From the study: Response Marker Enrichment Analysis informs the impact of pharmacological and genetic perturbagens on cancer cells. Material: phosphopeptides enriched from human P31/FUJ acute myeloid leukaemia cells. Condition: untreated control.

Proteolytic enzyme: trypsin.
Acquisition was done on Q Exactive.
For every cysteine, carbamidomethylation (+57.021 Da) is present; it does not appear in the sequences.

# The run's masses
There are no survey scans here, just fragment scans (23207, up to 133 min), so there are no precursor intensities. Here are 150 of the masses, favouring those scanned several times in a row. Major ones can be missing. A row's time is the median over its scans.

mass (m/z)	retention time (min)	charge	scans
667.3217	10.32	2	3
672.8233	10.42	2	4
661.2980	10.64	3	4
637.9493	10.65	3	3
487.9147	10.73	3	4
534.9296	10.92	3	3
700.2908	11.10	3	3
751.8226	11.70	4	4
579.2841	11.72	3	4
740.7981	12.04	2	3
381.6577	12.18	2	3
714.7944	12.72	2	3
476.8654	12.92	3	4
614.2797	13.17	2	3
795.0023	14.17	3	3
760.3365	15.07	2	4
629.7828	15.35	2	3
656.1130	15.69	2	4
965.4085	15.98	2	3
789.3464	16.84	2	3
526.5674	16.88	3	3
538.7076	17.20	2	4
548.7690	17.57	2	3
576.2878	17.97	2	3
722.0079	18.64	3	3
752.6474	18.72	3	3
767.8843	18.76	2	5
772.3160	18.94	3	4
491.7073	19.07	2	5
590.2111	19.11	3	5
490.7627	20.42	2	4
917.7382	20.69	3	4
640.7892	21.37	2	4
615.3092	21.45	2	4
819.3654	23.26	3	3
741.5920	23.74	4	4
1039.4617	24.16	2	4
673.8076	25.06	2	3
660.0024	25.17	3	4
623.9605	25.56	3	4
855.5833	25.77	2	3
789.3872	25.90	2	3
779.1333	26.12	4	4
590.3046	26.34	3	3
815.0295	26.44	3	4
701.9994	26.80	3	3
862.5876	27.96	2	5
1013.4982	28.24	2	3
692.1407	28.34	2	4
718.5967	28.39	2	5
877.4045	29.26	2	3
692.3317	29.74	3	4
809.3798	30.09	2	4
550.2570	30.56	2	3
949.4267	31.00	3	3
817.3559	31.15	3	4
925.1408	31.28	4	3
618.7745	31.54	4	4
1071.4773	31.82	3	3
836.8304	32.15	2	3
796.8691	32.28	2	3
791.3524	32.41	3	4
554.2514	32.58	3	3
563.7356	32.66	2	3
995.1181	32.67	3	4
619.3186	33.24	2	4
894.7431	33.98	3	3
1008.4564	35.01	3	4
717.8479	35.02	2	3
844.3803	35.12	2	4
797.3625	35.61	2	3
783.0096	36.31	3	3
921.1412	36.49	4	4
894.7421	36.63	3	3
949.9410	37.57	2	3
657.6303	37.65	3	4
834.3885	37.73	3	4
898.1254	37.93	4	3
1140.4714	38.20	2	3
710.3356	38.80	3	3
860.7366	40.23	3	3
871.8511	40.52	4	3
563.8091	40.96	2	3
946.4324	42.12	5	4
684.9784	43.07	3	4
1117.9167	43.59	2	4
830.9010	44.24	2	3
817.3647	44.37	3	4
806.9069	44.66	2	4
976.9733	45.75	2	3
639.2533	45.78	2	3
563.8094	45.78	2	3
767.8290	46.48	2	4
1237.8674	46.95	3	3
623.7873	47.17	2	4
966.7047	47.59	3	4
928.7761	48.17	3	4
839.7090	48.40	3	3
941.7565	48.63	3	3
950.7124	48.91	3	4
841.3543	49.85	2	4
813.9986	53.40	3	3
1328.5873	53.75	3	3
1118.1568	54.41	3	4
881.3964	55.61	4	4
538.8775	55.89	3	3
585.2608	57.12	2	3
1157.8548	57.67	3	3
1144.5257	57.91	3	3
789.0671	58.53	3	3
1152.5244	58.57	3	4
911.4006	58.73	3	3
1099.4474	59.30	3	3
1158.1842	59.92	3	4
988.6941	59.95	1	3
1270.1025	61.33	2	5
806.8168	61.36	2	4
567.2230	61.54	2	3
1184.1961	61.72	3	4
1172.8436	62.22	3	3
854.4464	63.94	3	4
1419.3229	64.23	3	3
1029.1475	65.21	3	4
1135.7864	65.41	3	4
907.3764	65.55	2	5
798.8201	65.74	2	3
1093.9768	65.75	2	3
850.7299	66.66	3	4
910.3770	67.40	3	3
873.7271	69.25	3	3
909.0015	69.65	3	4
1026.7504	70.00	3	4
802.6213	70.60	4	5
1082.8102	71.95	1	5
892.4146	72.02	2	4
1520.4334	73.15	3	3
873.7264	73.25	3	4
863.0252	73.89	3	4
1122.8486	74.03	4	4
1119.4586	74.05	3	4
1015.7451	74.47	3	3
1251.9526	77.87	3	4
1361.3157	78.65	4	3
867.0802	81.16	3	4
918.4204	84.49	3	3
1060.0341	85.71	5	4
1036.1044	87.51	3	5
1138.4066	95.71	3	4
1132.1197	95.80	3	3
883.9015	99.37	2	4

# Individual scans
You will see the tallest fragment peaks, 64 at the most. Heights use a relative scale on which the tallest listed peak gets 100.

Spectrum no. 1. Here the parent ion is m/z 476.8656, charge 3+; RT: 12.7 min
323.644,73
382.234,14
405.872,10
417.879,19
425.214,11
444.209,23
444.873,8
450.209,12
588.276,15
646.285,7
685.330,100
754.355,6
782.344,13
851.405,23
Likeliest peptide: RRS[+79.9663]PS[+79.9663]PYYSR (0.99)
Identified fragments: 323.644 b5-98(2+), 382.234 b3-98, 425.214 y3, 444.209 prec-98(3+), 588.276 y4, 646.285 b5-98, 685.330 y5, 754.355 y6-98, 851.405 y7-98

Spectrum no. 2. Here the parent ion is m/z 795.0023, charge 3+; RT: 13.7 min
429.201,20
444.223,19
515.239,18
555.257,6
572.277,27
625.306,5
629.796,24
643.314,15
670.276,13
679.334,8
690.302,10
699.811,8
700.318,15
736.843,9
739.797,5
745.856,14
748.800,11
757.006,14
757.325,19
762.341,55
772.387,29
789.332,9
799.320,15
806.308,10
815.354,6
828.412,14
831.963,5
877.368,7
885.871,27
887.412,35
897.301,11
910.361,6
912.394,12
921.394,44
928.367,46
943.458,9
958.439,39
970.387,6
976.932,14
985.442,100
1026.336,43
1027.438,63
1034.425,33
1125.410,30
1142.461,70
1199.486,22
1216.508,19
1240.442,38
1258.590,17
Likeliest peptide: KGAGDGS[+79.9663]DEEVDGKADGAEAKPAE (0.99)
Identified fragments: 555.257 b7-98, 572.277 y12(2+), 629.796 y13(2+), 670.276 b8-98, 679.334 y14(2+), 699.811 b15-98(2+), 739.797 b15-18(2+), 748.800 b15(2+), 757.325 b16-98(2+), 762.341 prec-98(3+), 772.387 y8, 789.332 prec-17(3+), 799.320 b9-98, 806.308 b16(2+), 885.871 b19-98(2+), 887.412 y9, 897.301 b9, 921.394 b20-98(2+), 928.367 b10-98, 958.439 y10, 970.387 b20(2+), 985.442 b21-98(2+), 1026.336 b10, 1027.438 b11-98, 1034.425 b21(2+), 1125.410 b11, 1142.461 b12-98, 1199.486 b13-98, 1240.442 b12, 1258.590 y13

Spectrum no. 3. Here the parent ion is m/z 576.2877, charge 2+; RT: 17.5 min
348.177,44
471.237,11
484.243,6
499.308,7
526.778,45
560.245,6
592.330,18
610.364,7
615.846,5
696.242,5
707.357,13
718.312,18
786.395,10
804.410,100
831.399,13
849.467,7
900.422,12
Likeliest peptide: [-17.0265]-QVHPDTGISSK (0.99)
Identified fragments: 471.237 y9(2+), 484.243 int(PDTGI), 560.245 b5, 592.330 y6, 707.357 y7, 718.312 b7, 786.395 y8-18, 804.410 y8, 831.399 b8, 900.422 b9-18

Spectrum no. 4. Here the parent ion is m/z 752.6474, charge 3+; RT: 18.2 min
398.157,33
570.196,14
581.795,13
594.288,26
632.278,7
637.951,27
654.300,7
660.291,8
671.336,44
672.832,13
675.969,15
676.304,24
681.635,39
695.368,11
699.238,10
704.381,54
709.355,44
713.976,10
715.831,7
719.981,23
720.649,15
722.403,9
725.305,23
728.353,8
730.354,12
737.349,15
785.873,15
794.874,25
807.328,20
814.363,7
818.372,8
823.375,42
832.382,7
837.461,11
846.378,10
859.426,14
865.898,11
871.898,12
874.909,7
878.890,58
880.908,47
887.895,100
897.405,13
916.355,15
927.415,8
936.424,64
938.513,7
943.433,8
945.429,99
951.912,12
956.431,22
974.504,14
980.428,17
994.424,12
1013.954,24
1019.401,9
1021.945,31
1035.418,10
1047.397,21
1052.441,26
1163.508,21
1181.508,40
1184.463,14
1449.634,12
Likeliest peptide: MHEGDEGPGHHHKPGLGEGT[+79.9663]P (0.99)
Identified fragments: 398.157 b3, 570.196 b5, 699.238 b6, 709.355 y8-98, 719.981 prec-98(3+), 725.305 b13(2+), 730.354 y15-98(2+), 794.874 y16-98(2+), 807.328 y8, 837.461 y9-98, 878.890 b17-17(2+), 880.908 y18-98(2+), 945.429 y19-98(2+), 951.912 b18(2+), 974.504 y10-98, 980.428 b19(2+), 994.424 y19(2+), 1013.954 y20-98(2+), 1019.401 a10, 1021.945 b20-98(2+), 1047.397 b10, 1184.463 b11

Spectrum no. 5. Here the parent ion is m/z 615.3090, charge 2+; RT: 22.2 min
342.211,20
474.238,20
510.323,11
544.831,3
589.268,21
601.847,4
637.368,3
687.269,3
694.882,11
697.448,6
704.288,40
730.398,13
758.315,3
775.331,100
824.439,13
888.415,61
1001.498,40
Likeliest peptide: VEIIAN[+0.9840]DQGNR (0.95)
Identified fragments: 474.238 y4, 589.268 y5, 687.269 y6-17, 704.288 y6, 775.331 y7, 888.415 y8, 1001.498 y9

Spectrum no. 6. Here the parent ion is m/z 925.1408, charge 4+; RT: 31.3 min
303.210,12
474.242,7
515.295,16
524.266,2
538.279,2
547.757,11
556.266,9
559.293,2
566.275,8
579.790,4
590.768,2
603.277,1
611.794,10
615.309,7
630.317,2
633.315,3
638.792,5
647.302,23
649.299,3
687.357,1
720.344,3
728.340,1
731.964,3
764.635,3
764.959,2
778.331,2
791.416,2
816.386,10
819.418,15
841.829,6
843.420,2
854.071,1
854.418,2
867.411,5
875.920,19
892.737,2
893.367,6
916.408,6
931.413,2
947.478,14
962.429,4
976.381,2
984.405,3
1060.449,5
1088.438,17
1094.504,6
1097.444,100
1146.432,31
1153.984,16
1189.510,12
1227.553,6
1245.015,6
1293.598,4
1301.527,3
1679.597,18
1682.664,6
Likeliest peptide: M[+15.9949]LPHAPGVQM[+15.9949]QAIPEDAVHEDS[+79.9663]GDEDGEDPDKR (0.98)
Identified fragments: 303.210 y2, 474.242 b9(2+), 515.295 y4, 538.279 a5, 547.757 b10(2+), 566.275 b5, 603.277 b11-17(2+), 611.794 b11(2+), 630.317 y5, 638.792 b12-17(2+), 647.302 b12(2+), 720.344 b7, 764.635 y20(3+), 816.386 y7, 819.418 b8, 841.829 y15-98(2+), 931.413 y8, 947.478 b9, 984.405 y18-98(2+), 1060.449 y9, 1094.504 b10, 1097.444 y20-98(2+), 1146.432 y20(2+), 1153.984 y21-98(2+), 1189.510 y22-98(2+), 1293.598 b12, 1301.527 y12-98, 1682.664 y15-98

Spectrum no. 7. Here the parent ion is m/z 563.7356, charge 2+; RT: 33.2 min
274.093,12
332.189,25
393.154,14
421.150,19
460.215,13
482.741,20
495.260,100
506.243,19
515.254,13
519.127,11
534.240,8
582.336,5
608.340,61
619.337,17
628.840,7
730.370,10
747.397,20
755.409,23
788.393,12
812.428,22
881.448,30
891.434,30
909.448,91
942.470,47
Likeliest peptide: M[+15.9949]S[+79.9663]GFIYQGK (0.99)
Identified fragments: 332.189 y3, 421.150 b4-98, 495.260 y4, 519.127 b4, 534.240 b5-98, 608.340 y5, 755.409 y6, 812.428 y7, 881.448 y8-98

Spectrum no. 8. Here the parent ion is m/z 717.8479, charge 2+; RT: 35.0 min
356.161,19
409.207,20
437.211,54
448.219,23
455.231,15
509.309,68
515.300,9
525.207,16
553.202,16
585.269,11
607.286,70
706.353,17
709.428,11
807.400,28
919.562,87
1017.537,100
Likeliest peptide: SSDQPLTVPVS[+79.9663]PK (0.90)
Identified fragments: 509.309 y5-98, 607.286 y5, 706.353 y6, 709.428 y7-98, 807.400 y7, 919.562 y9-98, 1017.537 y9

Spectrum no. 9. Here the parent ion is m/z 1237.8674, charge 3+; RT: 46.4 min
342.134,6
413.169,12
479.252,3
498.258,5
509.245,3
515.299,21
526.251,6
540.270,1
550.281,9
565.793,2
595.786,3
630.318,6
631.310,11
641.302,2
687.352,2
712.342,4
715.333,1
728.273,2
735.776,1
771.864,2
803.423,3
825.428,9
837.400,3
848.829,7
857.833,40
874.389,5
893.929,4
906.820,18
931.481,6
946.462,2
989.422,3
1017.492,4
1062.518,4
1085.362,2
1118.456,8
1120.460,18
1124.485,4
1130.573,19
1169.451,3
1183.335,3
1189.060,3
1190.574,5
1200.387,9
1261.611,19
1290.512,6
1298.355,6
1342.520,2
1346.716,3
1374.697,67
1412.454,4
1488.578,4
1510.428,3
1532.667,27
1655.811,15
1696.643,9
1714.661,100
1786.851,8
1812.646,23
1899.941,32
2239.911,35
Likeliest peptide: MLPHAPGVQMQAIPEDAIPEES[+79.9663]GDEDEDDPDKR (0.99)
Identified fragments: 498.258 y4-17, 515.299 y4, 526.251 int(PEDAI), 550.281 b5, 595.786 b11(2+), 630.318 y5, 631.310 b12(2+), 641.302 int(PGVQMQ), 803.423 b8, 857.833 y15-98(2+), 874.389 y7, 893.929 b17(2+), 906.820 y15(2+), 931.481 b9, 989.422 y8, 1062.518 b10, 1118.456 y9, 1120.460 y20-98(2+), 1169.451 y20(2+), 1190.574 b11, 1261.611 b12, 1290.512 y11, 1374.697 b13, 1488.578 y13-98, 1532.667 y28-98(2+), 1714.661 y15-98, 1786.851 b17, 1812.646 y15, 1899.941 b18, 2239.911 y20-98

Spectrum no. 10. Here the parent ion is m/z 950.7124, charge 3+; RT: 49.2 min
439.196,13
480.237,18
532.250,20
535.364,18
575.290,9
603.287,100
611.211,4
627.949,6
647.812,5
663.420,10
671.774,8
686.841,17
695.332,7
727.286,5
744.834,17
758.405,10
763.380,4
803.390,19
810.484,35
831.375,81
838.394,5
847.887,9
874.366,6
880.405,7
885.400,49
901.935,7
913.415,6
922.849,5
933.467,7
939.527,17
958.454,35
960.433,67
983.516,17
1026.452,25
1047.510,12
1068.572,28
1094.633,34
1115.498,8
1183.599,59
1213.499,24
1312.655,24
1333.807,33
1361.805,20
Likeliest peptide: RPDYAPMES[+79.9663]S[+79.9663]DEEDEEFQFIKK (0.99)
Identified fragments: 532.250 b4, 535.364 y4, 575.290 a5, 603.287 b5, 647.812 y10-18(2+), 663.420 y5, 803.390 a7, 810.484 y6, 831.375 b7, 939.527 y7, 960.433 b8, 1068.572 y8, 1183.599 y9, 1312.655 y10

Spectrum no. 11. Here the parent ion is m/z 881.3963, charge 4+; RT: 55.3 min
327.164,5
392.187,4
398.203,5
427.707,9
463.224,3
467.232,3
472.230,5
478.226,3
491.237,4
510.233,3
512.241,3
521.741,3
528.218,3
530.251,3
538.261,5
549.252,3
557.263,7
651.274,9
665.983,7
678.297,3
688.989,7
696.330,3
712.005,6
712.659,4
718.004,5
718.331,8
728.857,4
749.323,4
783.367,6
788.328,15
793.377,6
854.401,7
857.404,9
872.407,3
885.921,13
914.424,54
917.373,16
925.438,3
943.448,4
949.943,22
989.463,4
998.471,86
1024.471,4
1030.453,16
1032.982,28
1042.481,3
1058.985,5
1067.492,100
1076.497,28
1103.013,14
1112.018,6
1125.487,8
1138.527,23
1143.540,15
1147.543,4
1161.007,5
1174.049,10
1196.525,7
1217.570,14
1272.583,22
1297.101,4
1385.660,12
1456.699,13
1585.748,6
Likeliest peptide: STAPSAAASASASAAASS[+79.9663]PAGGGAEALELLEHCGVCR (0.95)
Identified fragments: 327.164 int(APSA), 398.203 int(PSAAA), 491.237 y4, 651.274 y5, 665.983 y19(3+), 728.857 y12(2+), 788.328 y6, 793.377 y13(2+), 857.404 y15(2+), 885.921 y16(2+), 914.424 y17(2+), 917.373 y7, 949.943 y18(2+), 989.463 y19-18(2+), 998.471 y19(2+), 1030.453 y8, 1032.982 y20-98(2+), 1042.481 b13-18, 1076.497 y21-98(2+), 1112.018 y22-98(2+), 1125.487 y21(2+), 1143.540 y9, 1147.543 y23-98(2+), 1161.007 y22(2+), 1196.525 y23(2+), 1272.583 y10, 1385.660 y11, 1456.699 y12, 1585.748 y13

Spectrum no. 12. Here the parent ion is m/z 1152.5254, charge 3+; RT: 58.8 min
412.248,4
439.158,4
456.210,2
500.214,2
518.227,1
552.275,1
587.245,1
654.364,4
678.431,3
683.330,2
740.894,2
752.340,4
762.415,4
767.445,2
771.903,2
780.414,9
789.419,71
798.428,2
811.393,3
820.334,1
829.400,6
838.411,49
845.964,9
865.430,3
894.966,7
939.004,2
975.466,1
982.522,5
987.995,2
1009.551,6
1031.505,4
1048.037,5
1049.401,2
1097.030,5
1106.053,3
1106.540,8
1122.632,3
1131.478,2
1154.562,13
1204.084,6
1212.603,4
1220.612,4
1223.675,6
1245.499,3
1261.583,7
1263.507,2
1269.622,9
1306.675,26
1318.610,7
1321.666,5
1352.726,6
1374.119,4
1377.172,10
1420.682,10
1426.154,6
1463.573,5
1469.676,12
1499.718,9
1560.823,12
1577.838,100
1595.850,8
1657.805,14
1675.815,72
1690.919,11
Likeliest peptide: VEMGTSSQNDVDMSWIPQETLNQINKAS[+79.9663]PR (0.99)
Identified fragments: 456.210 int(PQET), 500.214 b5-18, 518.227 b5, 587.245 b6-18, 654.364 y6-98, 740.894 y13-98(2+), 752.340 y6, 767.445 y7-98, 789.419 y14-98(2+), 829.400 y14-18(2+), 838.411 y14(2+), 845.964 y15-98(2+), 865.430 y7, 894.966 y15(2+), 939.004 y16-98(2+), 975.466 y8-18, 982.522 y17-98(2+), 987.995 y16(2+), 1009.551 y9-98, 1031.505 y17(2+), 1048.037 y18-98(2+), 1097.030 y18(2+), 1122.632 y10-98, 1131.478 b11-17, 1204.084 y20(2+), 1212.603 y21-98(2+), 1220.612 y10, 1223.675 y11-98, 1245.499 b12-18, 1261.583 y21(2+), 1263.507 b12, 1269.622 y22-98(2+), 1318.610 y22(2+), 1321.666 y11, 1352.726 y12-98, 1374.119 y23-17(2+), 1377.172 y24-98(2+), 1420.682 y25-98(2+), 1426.154 y24(2+), 1463.573 b14-18, 1469.676 y25(2+), 1499.718 y27-98(2+), 1577.838 y14-98, 1657.805 y14-18, 1675.815 y14, 1690.919 y15-98

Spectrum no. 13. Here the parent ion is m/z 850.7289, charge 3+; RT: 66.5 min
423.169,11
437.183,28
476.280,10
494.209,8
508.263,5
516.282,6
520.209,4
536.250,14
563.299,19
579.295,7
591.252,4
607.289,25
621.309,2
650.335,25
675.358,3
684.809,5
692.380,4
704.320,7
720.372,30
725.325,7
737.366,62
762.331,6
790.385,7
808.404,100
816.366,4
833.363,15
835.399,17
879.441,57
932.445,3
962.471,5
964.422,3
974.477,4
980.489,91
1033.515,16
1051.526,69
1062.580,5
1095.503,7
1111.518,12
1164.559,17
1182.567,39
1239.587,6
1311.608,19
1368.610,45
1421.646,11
Likeliest peptide: LCYVALDFEQEMATAASSSSLEK (0.99)
Identified fragments: 423.169 int(CYV), 437.183 b3, 494.209 int(CYVA), 536.250 b4, 563.299 y5, 579.295 a5, 607.289 b5, 650.335 y6, 692.380 a6, 720.372 b6, 737.366 y7, 790.385 y8-18, 808.404 y8, 835.399 b7, 879.441 y9, 962.471 y10-18, 980.489 y10, 1033.515 y11-18, 1051.526 y11, 1111.518 b9, 1164.559 y12-18, 1182.567 y12, 1311.608 y13, 1368.610 b11, 1421.646 y14-18

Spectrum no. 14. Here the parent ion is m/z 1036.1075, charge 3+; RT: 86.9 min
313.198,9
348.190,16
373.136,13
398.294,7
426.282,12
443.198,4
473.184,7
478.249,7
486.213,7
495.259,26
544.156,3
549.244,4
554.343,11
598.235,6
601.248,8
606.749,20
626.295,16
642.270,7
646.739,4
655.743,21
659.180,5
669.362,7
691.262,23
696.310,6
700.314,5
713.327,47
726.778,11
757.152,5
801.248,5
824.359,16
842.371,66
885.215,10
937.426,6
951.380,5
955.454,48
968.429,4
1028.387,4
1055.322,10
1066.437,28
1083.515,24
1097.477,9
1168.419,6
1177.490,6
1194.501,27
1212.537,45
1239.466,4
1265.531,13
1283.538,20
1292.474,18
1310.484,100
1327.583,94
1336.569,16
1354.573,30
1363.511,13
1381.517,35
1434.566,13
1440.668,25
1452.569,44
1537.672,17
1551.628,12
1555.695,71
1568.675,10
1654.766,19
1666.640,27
Likeliest peptide: AALGLQDS[+79.9663]DDEDAAVDIDEQIESMFNSK (0.99)
Identified fragments: 348.190 y3, 373.136 int(DEQ), 495.259 y4, 626.295 y5, 669.362 b7, 696.310 y6-17, 713.327 y6, 824.359 y7-18, 842.371 y7, 951.380 b9, 955.454 y8, 968.429 b10-98, 1083.515 y9, 1097.477 b11-98, 1212.537 y10, 1283.538 b13-98, 1292.474 b12-18, 1310.484 b12, 1327.583 y11, 1354.573 b14-98, 1363.511 b13-18, 1381.517 b13, 1434.566 b14-18, 1440.668 y12, 1452.569 b14, 1537.672 y13-18, 1551.628 b15, 1555.695 y13, 1568.675 b16-98, 1654.766 y14, 1666.640 b16

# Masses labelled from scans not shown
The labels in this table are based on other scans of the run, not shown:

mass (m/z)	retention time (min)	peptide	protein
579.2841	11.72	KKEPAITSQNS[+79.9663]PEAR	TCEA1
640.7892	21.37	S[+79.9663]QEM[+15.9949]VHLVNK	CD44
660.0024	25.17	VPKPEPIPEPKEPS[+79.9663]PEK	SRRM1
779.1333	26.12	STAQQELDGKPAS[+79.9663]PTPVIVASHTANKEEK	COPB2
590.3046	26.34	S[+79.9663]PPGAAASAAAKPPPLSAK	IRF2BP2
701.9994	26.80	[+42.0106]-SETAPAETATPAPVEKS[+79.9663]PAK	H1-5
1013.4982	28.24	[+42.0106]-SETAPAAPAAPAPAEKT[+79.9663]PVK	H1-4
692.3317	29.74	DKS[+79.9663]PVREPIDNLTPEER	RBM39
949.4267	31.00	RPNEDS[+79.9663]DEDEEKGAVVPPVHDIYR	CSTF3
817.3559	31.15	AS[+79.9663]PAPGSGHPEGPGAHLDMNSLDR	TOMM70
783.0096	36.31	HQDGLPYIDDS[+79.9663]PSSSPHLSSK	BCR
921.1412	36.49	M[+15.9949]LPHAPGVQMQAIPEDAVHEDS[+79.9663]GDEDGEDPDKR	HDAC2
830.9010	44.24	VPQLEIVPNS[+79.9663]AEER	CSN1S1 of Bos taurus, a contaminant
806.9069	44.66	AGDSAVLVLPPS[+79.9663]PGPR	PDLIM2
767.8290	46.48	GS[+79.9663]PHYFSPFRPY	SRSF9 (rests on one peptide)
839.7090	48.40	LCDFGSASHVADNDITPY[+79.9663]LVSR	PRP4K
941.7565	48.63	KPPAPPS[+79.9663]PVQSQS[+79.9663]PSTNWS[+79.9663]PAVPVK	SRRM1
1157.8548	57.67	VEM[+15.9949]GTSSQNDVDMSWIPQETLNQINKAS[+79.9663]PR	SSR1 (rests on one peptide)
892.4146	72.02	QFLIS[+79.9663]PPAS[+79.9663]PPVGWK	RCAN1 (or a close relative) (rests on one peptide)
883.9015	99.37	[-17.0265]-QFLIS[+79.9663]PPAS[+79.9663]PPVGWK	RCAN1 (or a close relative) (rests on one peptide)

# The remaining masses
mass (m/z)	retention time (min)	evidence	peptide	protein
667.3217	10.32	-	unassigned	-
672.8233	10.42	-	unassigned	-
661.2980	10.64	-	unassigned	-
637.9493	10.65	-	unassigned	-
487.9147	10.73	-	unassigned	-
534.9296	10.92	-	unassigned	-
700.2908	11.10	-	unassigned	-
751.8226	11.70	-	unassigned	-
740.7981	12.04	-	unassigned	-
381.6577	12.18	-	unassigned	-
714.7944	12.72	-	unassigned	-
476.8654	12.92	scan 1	RRS[+79.9663]PS[+79.9663]PYYSR	TRA2B (or a close relative)
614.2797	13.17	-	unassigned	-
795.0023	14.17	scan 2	KGAGDGS[+79.9663]DEEVDGKADGAEAKPAE	MYH9
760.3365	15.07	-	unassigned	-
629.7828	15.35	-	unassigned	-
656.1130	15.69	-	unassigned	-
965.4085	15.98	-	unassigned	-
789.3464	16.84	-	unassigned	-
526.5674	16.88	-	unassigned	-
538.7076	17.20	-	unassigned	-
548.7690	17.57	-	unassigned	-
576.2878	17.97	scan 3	[-17.0265]-QVHPDTGISSK	H2BC26 (or a close relative)
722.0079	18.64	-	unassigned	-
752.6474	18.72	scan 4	MHEGDEGPGHHHKPGLGEGT[+79.9663]P	S100A9
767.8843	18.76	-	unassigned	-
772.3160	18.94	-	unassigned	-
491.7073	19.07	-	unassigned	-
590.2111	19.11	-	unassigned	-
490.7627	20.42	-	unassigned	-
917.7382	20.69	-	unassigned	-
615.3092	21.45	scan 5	VEIIAN[+0.9840]DQGNR	HSPA8 (or a close relative)
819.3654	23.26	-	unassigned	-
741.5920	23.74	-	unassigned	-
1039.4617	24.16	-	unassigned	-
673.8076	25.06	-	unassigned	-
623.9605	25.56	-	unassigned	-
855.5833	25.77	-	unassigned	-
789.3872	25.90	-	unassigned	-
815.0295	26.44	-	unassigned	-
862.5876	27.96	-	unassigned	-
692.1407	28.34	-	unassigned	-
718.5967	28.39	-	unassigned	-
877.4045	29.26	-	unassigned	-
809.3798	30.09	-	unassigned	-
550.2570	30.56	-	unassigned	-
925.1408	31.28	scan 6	M[+15.9949]LPHAPGVQM[+15.9949]QAIPEDAVHEDS[+79.9663]GDEDGEDPDKR	HDAC2
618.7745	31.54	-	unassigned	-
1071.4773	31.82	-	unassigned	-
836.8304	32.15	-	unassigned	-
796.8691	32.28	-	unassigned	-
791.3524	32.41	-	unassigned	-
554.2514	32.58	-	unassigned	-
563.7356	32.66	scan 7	M[+15.9949]S[+79.9663]GFIYQGK	ARHGEF6 (or a close relative)
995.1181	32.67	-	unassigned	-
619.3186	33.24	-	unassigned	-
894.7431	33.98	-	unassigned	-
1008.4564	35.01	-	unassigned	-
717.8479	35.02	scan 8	SSDQPLTVPVS[+79.9663]PK	TPX2
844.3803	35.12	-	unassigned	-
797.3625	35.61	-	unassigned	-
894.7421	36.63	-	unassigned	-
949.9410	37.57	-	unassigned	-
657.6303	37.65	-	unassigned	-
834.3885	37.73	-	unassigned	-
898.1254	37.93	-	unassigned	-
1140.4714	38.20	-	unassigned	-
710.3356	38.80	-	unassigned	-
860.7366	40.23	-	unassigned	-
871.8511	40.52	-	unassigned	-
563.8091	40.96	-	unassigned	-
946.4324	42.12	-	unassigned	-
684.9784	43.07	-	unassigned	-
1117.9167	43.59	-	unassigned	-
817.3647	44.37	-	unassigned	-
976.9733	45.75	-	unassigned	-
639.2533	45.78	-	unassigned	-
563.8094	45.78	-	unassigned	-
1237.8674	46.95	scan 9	MLPHAPGVQMQAIPEDAIPEES[+79.9663]GDEDEDDPDKR	HDAC1
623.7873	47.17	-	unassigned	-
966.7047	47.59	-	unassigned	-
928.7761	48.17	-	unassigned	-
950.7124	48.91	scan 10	RPDYAPMES[+79.9663]S[+79.9663]DEEDEEFQFIKK	MFAP1
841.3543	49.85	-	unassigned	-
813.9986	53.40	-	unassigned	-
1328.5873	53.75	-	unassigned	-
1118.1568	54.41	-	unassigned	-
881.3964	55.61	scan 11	STAPSAAASASASAAASS[+79.9663]PAGGGAEALELLEHCGVCR	TRIM28
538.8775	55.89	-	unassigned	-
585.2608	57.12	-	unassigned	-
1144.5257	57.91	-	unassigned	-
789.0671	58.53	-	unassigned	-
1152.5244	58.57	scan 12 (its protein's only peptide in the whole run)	VEMGTSSQNDVDMSWIPQETLNQINKAS[+79.9663]PR	SSR1 (rests on one peptide)
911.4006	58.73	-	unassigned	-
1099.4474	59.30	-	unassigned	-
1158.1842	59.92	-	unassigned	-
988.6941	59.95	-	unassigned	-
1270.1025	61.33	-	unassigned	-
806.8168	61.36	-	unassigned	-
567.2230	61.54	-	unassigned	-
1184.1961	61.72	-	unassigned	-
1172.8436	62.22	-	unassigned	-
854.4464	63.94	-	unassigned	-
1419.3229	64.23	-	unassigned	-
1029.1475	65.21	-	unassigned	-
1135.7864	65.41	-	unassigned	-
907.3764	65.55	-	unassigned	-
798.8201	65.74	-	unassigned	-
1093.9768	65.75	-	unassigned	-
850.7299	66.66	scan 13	LCYVALDFEQEMATAASSSSLEK	ACTB (or a close relative)
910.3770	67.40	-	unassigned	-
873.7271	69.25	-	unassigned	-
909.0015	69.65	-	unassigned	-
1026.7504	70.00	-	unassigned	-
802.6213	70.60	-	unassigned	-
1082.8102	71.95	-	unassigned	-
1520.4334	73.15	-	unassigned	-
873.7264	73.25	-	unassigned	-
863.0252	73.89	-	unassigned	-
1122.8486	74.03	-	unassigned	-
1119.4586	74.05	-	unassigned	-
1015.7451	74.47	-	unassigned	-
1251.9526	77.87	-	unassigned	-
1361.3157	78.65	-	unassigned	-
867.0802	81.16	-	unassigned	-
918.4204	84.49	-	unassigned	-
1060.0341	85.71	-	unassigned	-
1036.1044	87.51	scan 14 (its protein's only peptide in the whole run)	AALGLQDS[+79.9663]DDEDAAVDIDEQIESMFNSK	DDX46 (rests on one peptide)
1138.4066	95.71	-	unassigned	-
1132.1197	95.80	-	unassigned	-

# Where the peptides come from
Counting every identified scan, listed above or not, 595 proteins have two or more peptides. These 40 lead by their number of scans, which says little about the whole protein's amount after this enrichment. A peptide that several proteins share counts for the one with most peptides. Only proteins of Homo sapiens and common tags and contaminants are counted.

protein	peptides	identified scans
Serine/arginine repetitive matrix protein 2 (SRRM2, Q9UQ35)	38	112
Nucleophosmin (NPM1, P06748)	18	92
Retinoblastoma-associated protein (RB1, P06400)	13	59
Eukaryotic translation initiation factor 4E-binding protein 1 (EIF4EBP1, Q13541)	4	55
Serine/arginine repetitive matrix protein 1 (SRRM1, Q8IYB3)	17	47
Histone H1.5 (H1-5, P16401)	4	45
Transcription intermediary factor 1-beta (TRIM28, Q13263)	8	44
Lymphocyte-specific protein 1 (LSP1, P33241)	4	42
Actin, cytoplasmic 1 (ACTB, P60709) (or a close relative)	14	36
Cofilin-1 (CFL1, P23528)	5	36
Protein LSM14 homolog A (LSM14A, Q8ND56)	7	35
Histone deacetylase 2 (HDAC2, Q92769)	5	35
Interferon regulatory factor 2-binding protein 2 (IRF2BP2, Q7Z5L9)	9	34
Large ribosomal subunit protein P2 (RPLP2, P05387)	4	34
Reticulon-4 (RTN4, Q9NQC3)	2	30
Alpha-2-HS-glycoprotein (AHSG, P12763, Bos taurus), a common contaminant	2	30
Heterogeneous nuclear ribonucleoprotein U (HNRNPU, Q00839)	9	29
Stathmin (STMN1, P16949)	5	29
Plastin-2 (LCP1, P13796)	17	28
DNA topoisomerase 2-beta (TOP2B, Q02880)	9	26
Bcl-2-associated transcription factor 1 (BCLAF1, Q9NYF8)	11	25
ATP-binding cassette sub-family F member 1 (ABCF1, Q8NE71)	6	25
Eukaryotic translation initiation factor 2 subunit 2 (EIF2S2, P20042)	4	25
Protein S100-A9 (S100A9, P06702)	2	24
Chromosome alignment-maintaining phosphoprotein 1 (CHAMP1, Q96JM3)	8	23
Heat shock protein HSP 90-beta (HSP90AB1, P08238)	10	22
Histone H1.4 (H1-4, P10412)	5	22
Prostaglandin E synthase 3 (PTGES3, Q15185)	3	22
Nuclear ubiquitous casein and cyclin-dependent kinase substrate 1 (NUCKS1, Q9H1E3)	7	21
Poly(rC)-binding protein 1 (PCBP1, Q15365)	5	21
Eukaryotic translation initiation factor 3 subunit J (EIF3J, O75822)	2	21
Ubiquitin-associated protein 2-like (UBAP2L, Q14157)	5	20
Rho guanine nucleotide exchange factor 2 (ARHGEF2, Q92974)	4	20
DNA replication licensing factor MCM2 (MCM2, P49736)	7	19
Pinin (PNN, Q9H307)	5	19
Heat shock cognate 71 kDa protein (HSPA8, P11142)	14	18
Microtubule-associated protein 4 (MAP4, P27816)	10	18
RAS protein activator like-3 (RASAL3, Q86YV0)	9	18
Calnexin (CANX, P27824)	4	18
Extended synaptotagmin-2 (ESYT2, A0FGR8)	3	18